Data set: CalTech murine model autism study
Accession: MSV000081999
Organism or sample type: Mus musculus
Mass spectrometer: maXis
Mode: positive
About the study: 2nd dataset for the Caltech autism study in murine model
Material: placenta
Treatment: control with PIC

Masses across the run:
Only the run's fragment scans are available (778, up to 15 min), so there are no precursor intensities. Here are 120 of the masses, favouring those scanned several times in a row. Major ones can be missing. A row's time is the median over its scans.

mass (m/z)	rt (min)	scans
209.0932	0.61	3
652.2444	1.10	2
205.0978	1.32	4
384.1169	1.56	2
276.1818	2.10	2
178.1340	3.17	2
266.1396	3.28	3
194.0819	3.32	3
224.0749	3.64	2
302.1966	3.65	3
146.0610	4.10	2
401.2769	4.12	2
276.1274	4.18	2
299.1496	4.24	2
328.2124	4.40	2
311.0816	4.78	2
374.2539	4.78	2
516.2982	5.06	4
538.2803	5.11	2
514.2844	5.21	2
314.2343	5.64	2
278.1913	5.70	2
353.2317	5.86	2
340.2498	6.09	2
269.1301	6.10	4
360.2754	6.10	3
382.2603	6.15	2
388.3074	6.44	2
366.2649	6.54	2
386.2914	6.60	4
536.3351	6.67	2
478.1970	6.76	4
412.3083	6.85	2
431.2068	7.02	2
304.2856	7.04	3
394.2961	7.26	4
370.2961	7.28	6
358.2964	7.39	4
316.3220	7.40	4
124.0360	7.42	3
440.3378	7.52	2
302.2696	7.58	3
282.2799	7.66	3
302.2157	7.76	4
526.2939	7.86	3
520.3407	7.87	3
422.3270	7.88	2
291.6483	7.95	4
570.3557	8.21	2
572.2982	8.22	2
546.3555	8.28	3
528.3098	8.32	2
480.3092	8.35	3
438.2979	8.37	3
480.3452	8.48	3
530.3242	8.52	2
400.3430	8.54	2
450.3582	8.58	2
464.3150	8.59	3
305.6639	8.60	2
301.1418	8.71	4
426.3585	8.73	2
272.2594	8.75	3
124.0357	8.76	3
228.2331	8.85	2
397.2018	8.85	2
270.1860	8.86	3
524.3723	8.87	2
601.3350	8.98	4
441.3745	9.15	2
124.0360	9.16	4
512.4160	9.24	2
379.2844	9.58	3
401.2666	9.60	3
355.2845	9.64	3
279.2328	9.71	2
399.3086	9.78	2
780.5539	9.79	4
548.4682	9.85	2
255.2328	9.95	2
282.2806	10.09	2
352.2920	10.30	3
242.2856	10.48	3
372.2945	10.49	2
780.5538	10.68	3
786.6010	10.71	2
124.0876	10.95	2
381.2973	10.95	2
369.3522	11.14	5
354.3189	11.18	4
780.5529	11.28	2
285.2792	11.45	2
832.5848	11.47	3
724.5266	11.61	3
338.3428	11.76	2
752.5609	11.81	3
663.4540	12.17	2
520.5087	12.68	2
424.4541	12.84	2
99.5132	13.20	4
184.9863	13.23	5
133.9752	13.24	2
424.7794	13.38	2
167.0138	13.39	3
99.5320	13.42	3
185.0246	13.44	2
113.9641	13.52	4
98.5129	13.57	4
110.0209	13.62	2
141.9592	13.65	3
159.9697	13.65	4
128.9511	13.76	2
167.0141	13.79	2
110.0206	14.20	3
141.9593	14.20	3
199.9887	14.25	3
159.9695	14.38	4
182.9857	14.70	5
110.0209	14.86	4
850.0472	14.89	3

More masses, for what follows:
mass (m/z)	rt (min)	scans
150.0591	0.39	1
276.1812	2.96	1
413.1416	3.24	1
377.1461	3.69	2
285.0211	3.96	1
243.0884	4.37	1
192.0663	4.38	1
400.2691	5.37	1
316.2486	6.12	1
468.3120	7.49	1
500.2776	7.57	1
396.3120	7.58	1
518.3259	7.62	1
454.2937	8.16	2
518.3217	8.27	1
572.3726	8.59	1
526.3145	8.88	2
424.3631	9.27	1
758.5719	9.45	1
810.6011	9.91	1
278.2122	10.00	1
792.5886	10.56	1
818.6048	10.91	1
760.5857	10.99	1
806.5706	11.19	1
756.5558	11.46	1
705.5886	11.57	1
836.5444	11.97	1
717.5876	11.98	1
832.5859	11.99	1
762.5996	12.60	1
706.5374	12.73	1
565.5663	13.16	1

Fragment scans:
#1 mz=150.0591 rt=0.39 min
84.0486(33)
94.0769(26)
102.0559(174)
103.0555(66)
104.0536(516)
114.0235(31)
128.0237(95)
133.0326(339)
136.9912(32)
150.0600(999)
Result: [M+H]+ of C5H11NO2S, probably Methionine, CSCCC(N)C(=O)O.
Structure candidates for C5H11NO2S [M+H]+, most likely first: Methionine, CSCCC(N)C(=O)O (0.88); something else (0.12)
Annotated peaks: 150.0600 C5H12NO2S+ (precursor); 133.0326 C5H9O2S+ loss of NH3; 104.0536 C4H10NS+ loss of CH2O2; 102.0559 C4H8NO2+ loss of CH4S

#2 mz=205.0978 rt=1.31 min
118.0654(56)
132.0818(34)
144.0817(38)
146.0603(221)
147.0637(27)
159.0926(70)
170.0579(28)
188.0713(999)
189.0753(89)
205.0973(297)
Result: [M+H]+, C11H12N2O2, NC(Cc1c[nH]c2ccccc12)C(=O)O, Tryptophan [level 2] The spectrum does not separate it from O=C(O)CNCc1c[nH]c2ccccc12.
Annotated peaks: 205.0973 C11H13N2O2+ (precursor); 188.0713 C11H10NO2+ loss of NH3; 159.0926 C10H11N2+ loss of CH2O2; 146.0603 C9H8NO+ loss of C2H5NO; 144.0817 C10H10N+ loss of CH3NO2; 132.0818 C9H10N+ loss of C2H3NO2; 118.0654 C8H8N+ loss of C3H5NO2

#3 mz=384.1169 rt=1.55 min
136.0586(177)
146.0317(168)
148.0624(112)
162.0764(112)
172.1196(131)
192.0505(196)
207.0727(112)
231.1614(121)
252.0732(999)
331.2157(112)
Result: [M+H]+ of C14H17N5O8, probably S-N6-succinyladenosine, O=C(O)CC(Nc1ncnc2c1ncn2C1OC(CO)C(O)C1O)C(=O)O.
Structure candidates for C14H17N5O8 [M+H]+, most likely first: S-N6-succinyladenosine, O=C(O)CC(Nc1ncnc2c1ncn2C1OC(CO)C(O)C1O)C(=O)O (0.71); something else (0.29)
Annotated peaks: 252.0732 C9H10N5O4+ (*n1cnc2c(NC(CC(=O)O)C(=O)O)ncnc21); 207.0727 C5H11N4O5+ loss of C9H7NO3; 192.0505 C6H10NO6+ loss of C8H8N4O2; 172.1196 C6H14N5O+; 162.0764 C6H12NO4+; 148.0624 C6H6N5+

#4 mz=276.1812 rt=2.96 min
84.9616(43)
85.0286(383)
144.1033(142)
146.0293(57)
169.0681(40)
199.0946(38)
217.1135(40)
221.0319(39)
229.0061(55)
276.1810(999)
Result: Lipid: CAR 6:0;O (C13H25NO5, [M+H]+).
Annotated peaks: 276.1810 C13H26NO5+ (precursor); 144.1033 C7H14NO2+ loss of C6H12O3; 85.0286 C4H5O2+ loss of C9H21NO3

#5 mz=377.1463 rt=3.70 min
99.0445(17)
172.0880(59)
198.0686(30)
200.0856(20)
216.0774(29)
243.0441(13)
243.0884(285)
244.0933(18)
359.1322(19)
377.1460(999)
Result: Neutral formula C17H20N4O6 ([M+H]+); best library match Riboflavin, SMILES Cc1cc2nc3c(O)nc(=O)nc-3n(CC(O)C(O)C(O)CO)c2cc1C.
Annotated peaks: 377.1460 C17H21N4O6+ (precursor); 198.0686 C13H10O2+•; 172.0880 C10H10N3+; 99.0445 C5H7O2+

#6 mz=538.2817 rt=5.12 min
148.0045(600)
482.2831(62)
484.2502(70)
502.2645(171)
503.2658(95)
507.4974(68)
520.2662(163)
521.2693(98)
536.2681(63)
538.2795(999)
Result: Tentatively Taurocholic acid, CC(CCC(=O)NCCS(=O)(=O)O)C1CCC2C3C(O)CC4CC(O)CCC4(C)C3CC(O)C12C or a related isomer (C26H45NO7S, [M+Na]+).

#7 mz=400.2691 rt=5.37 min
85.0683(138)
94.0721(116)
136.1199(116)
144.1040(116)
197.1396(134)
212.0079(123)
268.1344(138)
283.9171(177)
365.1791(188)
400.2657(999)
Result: [M+H]+ of CAR 14:2;O2, C21H37NO6 (rule-based lipid annotation). Only the carbons, unsaturation and extra oxygens of the chain are known.

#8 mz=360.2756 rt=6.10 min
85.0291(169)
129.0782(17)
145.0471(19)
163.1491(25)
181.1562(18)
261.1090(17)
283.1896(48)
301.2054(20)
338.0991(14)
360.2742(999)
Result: acylcarnitine; CAR 12:0;O; C19H37NO5; [M+H]+.
Annotated peaks: 360.2742 C19H38NO5+ (precursor); 163.1491 C12H19+; 85.0291 C4H5O2+

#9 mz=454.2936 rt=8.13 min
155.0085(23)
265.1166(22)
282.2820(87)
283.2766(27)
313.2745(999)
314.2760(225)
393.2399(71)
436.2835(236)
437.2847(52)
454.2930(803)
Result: LPE 16:0, C21H44NO7P, [M+H]+; lysophosphatidylethanolamine by its class-specific fragments.
Annotated peaks: 454.2930 C21H45NO7P+ (precursor); 436.2835 C21H43NO6P+ loss of H2O; 393.2399 C19H38O6P+ loss of C2H7NO; 313.2745 C19H37O3+ loss of C2H8NO4P; 282.2820 C18H36NO+ loss of C3H9O6P

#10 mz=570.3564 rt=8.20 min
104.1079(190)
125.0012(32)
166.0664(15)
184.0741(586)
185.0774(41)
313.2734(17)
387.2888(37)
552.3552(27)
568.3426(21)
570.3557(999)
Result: [M+H]+ of LPC 22:5, C30H52NO7P (rule-based lipid annotation). The chain is known only by its carbons and double bonds.
Annotated peaks: 570.3557 C30H53NO7P+ (precursor); 387.2888 C25H39O3+ loss of C5H14NO4P; 184.0741 C5H15NO4P+; 125.0012 C2H6O4P+; 104.1079 C5H14NO+

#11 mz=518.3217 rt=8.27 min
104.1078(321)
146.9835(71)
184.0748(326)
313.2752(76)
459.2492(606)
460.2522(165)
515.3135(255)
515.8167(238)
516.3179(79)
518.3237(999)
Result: Likely the lipid LPC 16:0 (C24H50NO7P, [M+Na]+).
Annotated peaks: 518.3237 C24H50NNaO7P+ (precursor); 459.2492 C21H41NaO7P+ loss of C3H9N; 313.2752 C19H37O3+; 104.1078 C5H14NO+

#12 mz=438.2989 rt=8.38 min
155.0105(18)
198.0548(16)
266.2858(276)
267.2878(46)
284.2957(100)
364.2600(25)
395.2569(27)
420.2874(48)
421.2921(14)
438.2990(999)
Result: C21H44NO6P, seen as [M+H]+: LPE O-16:1. Double-bond position and branching are not determined.
Annotated peaks: 438.2990 C21H45NO6P+ (precursor); 420.2874 C21H43NO5P+ loss of H2O; 284.2957 C18H38NO+ loss of C3H7O5P; 266.2858 C18H36N+ loss of C3H9O6P; 155.0105 C3H8O5P+

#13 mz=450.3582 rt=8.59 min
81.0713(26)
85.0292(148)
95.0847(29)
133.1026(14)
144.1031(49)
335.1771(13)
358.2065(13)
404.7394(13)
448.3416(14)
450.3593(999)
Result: Lipid: CAR 20:3 (C27H47NO4, [M+H]+).
Annotated peaks: 450.3593 C27H48NO4+ (precursor); 144.1031 C7H14NO2+; 133.1026 C10H13+; 85.0292 C4H5O2+

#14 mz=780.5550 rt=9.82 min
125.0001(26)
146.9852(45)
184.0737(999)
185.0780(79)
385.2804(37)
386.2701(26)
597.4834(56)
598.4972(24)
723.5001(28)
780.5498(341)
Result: Likely the lipid PC 36:5 (C44H78NO8P, [M+H]+). A better scan would help confirm this.
Annotated peaks: 780.5498 C44H79NO8P+ (precursor); 184.0737 C5H15NO4P+; 146.9852 C4H4O4P+

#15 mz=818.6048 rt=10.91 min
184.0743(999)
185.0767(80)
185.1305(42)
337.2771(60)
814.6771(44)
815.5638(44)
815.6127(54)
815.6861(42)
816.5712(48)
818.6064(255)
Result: [M+H]+ of PC O-40:7, C48H84NO7P (rule-based lipid annotation).
Annotated peaks: 818.6064 C48H85NO7P+ (precursor); 337.2771 C21H37O3+; 184.0743 C5H15NO4P+

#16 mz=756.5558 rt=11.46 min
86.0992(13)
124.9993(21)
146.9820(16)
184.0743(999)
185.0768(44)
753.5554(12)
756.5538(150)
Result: [M+H]+ of PC 34:3, C42H78NO8P (rule-based lipid annotation). Only the total of carbons and double bonds is known.
Annotated peaks: 184.0743 C5H15NO4P+

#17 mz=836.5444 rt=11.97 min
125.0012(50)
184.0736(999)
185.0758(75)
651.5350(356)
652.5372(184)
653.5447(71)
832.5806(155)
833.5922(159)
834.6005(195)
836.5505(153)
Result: phosphatidylserine; PS 40:6; C46H78NO10P; [M+H]+. Sum composition; the individual chains are not resolved.

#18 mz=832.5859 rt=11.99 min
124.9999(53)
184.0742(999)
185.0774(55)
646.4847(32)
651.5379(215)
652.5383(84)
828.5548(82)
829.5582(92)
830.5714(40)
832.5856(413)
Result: phosphatidylcholine; PC 40:7; C48H82NO8P; [M+H]+. Sum composition; the individual chains are not resolved.
Annotated peaks: 832.5856 C48H83NO8P+ (precursor); 184.0742 C5H15NO4P+; 124.9999 C2H6O4P+

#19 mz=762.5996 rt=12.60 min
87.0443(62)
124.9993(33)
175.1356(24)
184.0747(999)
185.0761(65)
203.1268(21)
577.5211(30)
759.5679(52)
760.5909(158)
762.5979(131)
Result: PC 34:0, C42H84NO8P, [M+H]+; phosphatidylcholine by its class-specific fragments.
Annotated peaks: 762.5979 C42H85NO8P+ (precursor); 184.0747 C5H15NO4P+; 87.0443 C4H7O2+

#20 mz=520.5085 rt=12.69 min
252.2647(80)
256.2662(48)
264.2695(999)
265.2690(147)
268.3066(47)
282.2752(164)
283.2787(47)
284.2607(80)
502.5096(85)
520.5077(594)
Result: Cer 18:1;O2/16:0, C34H67NO3, [M+H-H2O]+; ceramide by its class-specific fragments.
Annotated peaks: 520.5077 C34H66NO2+ (precursor); 284.2607 C17H34NO2+; 264.2695 C18H34N+; 256.2662 C16H34NO+

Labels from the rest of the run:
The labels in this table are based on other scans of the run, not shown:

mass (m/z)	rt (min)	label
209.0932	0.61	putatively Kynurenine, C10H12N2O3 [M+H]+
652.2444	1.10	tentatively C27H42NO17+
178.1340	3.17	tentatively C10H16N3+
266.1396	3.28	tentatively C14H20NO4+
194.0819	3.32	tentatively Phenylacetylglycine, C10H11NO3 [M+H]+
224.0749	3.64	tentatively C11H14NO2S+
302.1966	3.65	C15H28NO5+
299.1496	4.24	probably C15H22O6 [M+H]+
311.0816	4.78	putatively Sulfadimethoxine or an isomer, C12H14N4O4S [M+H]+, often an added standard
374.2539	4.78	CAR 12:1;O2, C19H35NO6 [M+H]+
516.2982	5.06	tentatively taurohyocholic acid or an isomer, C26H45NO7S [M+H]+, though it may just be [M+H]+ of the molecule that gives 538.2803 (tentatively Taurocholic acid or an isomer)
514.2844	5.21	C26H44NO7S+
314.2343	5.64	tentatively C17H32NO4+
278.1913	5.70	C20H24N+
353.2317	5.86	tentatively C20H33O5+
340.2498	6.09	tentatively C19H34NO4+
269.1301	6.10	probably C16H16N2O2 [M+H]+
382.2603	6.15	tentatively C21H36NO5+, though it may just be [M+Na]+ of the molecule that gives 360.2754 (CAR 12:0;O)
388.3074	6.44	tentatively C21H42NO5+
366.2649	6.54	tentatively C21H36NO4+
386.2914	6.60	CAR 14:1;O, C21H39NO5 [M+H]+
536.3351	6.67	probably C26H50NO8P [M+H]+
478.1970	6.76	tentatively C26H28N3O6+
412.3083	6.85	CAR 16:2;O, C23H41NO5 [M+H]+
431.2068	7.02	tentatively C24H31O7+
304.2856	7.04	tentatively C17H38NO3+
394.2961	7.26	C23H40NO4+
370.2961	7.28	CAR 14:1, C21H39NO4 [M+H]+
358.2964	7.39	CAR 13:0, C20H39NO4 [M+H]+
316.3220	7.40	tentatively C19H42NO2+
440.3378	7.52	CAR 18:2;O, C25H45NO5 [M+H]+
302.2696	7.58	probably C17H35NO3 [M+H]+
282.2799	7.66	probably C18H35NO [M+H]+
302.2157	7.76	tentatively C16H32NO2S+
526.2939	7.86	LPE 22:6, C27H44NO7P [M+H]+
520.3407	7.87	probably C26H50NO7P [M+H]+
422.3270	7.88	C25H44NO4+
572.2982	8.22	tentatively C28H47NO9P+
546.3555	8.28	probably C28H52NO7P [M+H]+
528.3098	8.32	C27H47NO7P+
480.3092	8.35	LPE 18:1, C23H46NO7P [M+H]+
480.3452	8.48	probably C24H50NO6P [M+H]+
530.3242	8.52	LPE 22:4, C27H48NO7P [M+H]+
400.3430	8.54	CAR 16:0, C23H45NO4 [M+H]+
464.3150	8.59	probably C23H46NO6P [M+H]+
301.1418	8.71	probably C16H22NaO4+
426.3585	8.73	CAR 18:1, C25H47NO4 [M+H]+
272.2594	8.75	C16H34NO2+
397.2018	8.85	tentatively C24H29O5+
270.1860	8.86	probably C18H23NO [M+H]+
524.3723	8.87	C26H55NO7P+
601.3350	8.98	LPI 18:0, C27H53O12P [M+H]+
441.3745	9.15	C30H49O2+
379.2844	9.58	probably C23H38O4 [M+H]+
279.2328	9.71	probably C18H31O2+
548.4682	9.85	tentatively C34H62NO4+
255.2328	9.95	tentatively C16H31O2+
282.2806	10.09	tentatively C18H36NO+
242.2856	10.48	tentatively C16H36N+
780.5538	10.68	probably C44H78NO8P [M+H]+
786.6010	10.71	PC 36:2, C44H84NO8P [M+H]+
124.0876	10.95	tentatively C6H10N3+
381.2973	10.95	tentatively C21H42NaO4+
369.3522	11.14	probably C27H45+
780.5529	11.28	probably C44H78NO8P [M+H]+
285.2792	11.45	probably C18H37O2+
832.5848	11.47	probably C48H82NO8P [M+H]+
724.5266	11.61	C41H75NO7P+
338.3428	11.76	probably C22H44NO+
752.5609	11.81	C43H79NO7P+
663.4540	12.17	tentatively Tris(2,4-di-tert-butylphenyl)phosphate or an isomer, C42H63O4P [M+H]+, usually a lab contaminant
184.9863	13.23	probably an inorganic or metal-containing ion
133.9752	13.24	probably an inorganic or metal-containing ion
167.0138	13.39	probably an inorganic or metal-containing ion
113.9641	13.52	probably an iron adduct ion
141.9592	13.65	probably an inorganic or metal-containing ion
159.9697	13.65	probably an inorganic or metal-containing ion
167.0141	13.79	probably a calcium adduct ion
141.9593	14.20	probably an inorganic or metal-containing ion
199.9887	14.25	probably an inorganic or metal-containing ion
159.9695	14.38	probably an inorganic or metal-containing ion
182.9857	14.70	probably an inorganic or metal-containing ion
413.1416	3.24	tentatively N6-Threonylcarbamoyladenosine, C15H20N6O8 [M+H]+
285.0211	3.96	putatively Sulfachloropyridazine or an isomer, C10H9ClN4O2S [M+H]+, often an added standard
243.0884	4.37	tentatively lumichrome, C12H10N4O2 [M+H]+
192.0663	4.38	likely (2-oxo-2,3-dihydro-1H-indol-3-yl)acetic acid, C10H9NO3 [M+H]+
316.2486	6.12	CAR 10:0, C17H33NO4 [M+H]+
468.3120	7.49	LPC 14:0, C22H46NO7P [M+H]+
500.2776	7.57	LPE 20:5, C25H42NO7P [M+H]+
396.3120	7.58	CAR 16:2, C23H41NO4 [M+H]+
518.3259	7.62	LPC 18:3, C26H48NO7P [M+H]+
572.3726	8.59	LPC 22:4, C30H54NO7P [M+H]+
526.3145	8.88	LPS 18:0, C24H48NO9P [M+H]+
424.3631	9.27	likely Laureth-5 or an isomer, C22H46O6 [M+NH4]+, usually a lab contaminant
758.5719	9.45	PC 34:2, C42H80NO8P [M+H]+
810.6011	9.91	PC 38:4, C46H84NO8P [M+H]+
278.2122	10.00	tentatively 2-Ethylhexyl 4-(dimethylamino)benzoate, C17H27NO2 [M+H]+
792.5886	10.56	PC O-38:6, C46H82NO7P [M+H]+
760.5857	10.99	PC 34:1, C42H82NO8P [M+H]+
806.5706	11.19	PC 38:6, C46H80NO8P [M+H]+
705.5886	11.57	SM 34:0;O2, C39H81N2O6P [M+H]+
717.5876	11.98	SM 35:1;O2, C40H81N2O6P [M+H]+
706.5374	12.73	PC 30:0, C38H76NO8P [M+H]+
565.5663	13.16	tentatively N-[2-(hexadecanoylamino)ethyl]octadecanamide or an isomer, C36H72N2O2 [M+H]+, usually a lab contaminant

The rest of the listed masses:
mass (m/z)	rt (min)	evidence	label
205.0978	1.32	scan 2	putatively Tryptophan or an isomer, C11H12N2O2 [M+H]+
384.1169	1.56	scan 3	likely S-N6-succinyladenosine, C14H17N5O8 [M+H]+
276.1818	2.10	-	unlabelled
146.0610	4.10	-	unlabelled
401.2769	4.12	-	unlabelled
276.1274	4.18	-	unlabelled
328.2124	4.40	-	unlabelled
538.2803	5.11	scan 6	tentatively Taurocholic acid or an isomer, C26H45NO7S [M+Na]+
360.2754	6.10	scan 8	CAR 12:0;O, C19H37NO5 [M+H]+
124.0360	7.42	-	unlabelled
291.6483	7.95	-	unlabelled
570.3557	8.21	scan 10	LPC 22:5, C30H52NO7P [M+H]+
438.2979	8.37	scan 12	putatively LPE O-16:1, C21H44NO6P [M+H]+
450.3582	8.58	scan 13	CAR 20:3, C27H47NO4 [M+H]+
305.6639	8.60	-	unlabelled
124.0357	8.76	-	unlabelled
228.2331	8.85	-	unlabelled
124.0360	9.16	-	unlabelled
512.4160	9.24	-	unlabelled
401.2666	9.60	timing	probably [M+Na]+ of the molecule that gives 379.2844 (C23H38O4)
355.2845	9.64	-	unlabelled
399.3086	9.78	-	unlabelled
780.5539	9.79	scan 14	likely PC 36:5, C44H78NO8P [M+H]+
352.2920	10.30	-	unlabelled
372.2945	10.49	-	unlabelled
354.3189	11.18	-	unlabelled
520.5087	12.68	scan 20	Cer 18:1;O2/16:0, C34H67NO3 [M+H-H2O]+
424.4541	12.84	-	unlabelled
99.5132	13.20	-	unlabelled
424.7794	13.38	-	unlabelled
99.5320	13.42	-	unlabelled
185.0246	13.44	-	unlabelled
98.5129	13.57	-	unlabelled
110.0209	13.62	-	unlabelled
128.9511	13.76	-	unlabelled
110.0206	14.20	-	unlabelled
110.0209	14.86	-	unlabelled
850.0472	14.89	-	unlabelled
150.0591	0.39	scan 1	likely Methionine, C5H11NO2S [M+H]+
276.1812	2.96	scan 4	CAR 6:0;O, C13H25NO5 [M+H]+
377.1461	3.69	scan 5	putatively Riboflavin, C17H20N4O6 [M+H]+
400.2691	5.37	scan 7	CAR 14:2;O2, C21H37NO6 [M+H]+
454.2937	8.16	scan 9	LPE 16:0, C21H44NO7P [M+H]+
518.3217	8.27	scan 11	likely LPC 16:0, C24H50NO7P [M+Na]+
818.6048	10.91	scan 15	PC O-40:7, C48H84NO7P [M+H]+
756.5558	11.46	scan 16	PC 34:3, C42H78NO8P [M+H]+
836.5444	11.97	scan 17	PS 40:6, C46H78NO10P [M+H]+
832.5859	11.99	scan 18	PC 40:7, C48H82NO8P [M+H]+
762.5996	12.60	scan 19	PC 34:0, C42H84NO8P [M+H]+

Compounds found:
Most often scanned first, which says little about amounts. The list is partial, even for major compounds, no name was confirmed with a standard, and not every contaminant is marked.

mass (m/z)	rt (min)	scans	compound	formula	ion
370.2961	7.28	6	CAR 14:1	C21H39NO4	[M+H]+
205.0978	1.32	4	putatively Tryptophan or an isomer	C11H12N2O2	[M+H]+
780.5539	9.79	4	likely PC 36:5	C44H78NO8P	[M+H]+
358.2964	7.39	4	CAR 13:0	C20H39NO4	[M+H]+
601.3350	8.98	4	LPI 18:0	C27H53O12P	[M+H]+
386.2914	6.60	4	CAR 14:1;O	C21H39NO5	[M+H]+
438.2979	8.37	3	putatively LPE O-16:1	C21H44NO6P	[M+H]+
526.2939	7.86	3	LPE 22:6	C27H44NO7P	[M+H]+
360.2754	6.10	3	CAR 12:0;O	C19H37NO5	[M+H]+
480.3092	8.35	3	LPE 18:1	C23H46NO7P	[M+H]+
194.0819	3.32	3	tentatively Phenylacetylglycine	C10H11NO3	[M+H]+
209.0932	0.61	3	putatively Kynurenine	C10H12N2O3	[M+H]+
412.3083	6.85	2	CAR 16:2;O	C23H41NO5	[M+H]+
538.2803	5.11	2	tentatively Taurocholic acid or an isomer	C26H45NO7S	[M+Na]+
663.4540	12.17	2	tentatively Tris(2,4-di-tert-butylphenyl)phosphate or an isomer, usually a lab contaminant	C42H63O4P	[M+H]+
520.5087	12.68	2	Cer 18:1;O2/16:0	C34H67NO3	[M+H-H2O]+
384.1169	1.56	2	likely S-N6-succinyladenosine	C14H17N5O8	[M+H]+
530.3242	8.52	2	LPE 22:4	C27H48NO7P	[M+H]+
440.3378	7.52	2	CAR 18:2;O	C25H45NO5	[M+H]+
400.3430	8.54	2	CAR 16:0	C23H45NO4	[M+H]+
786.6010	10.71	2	PC 36:2	C44H84NO8P	[M+H]+
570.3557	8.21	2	LPC 22:5	C30H52NO7P	[M+H]+
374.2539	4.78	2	CAR 12:1;O2	C19H35NO6	[M+H]+
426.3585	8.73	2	CAR 18:1	C25H47NO4	[M+H]+
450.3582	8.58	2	CAR 20:3	C27H47NO4	[M+H]+
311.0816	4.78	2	putatively Sulfadimethoxine or an isomer, often an added standard	C12H14N4O4S	[M+H]+
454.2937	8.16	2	LPE 16:0	C21H44NO7P	[M+H]+
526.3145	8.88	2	LPS 18:0	C24H48NO9P	[M+H]+
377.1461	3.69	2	putatively Riboflavin	C17H20N4O6	[M+H]+
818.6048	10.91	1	PC O-40:7	C48H84NO7P	[M+H]+
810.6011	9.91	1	PC 38:4	C46H84NO8P	[M+H]+
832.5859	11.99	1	PC 40:7	C48H82NO8P	[M+H]+
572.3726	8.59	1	LPC 22:4	C30H54NO7P	[M+H]+
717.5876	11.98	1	SM 35:1;O2	C40H81N2O6P	[M+H]+
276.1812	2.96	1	CAR 6:0;O	C13H25NO5	[M+H]+
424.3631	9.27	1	likely Laureth-5 or an isomer, usually a lab contaminant	C22H46O6	[M+NH4]+
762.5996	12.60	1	PC 34:0	C42H84NO8P	[M+H]+
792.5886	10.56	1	PC O-38:6	C46H82NO7P	[M+H]+
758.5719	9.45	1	PC 34:2	C42H80NO8P	[M+H]+
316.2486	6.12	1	CAR 10:0	C17H33NO4	[M+H]+
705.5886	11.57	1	SM 34:0;O2	C39H81N2O6P	[M+H]+
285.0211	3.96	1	putatively Sulfachloropyridazine or an isomer, often an added standard	C10H9ClN4O2S	[M+H]+
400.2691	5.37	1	CAR 14:2;O2	C21H37NO6	[M+H]+
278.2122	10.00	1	tentatively 2-Ethylhexyl 4-(dimethylamino)benzoate	C17H27NO2	[M+H]+
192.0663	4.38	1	likely (2-oxo-2,3-dihydro-1H-indol-3-yl)acetic acid	C10H9NO3	[M+H]+
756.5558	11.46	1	PC 34:3	C42H78NO8P	[M+H]+
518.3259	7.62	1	LPC 18:3	C26H48NO7P	[M+H]+
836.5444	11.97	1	PS 40:6	C46H78NO10P	[M+H]+
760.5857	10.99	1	PC 34:1	C42H82NO8P	[M+H]+
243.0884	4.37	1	tentatively lumichrome	C12H10N4O2	[M+H]+
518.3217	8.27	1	likely LPC 16:0	C24H50NO7P	[M+Na]+
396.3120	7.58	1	CAR 16:2	C23H41NO4	[M+H]+
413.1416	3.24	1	tentatively N6-Threonylcarbamoyladenosine	C15H20N6O8	[M+H]+
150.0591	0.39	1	likely Methionine	C5H11NO2S	[M+H]+
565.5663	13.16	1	tentatively N-[2-(hexadecanoylamino)ethyl]octadecanamide or an isomer, usually a lab contaminant	C36H72N2O2	[M+H]+
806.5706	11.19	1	PC 38:6	C46H80NO8P	[M+H]+
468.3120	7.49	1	LPC 14:0	C22H46NO7P	[M+H]+
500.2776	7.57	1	LPE 20:5	C25H42NO7P	[M+H]+
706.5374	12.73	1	PC 30:0	C38H76NO8P	[M+H]+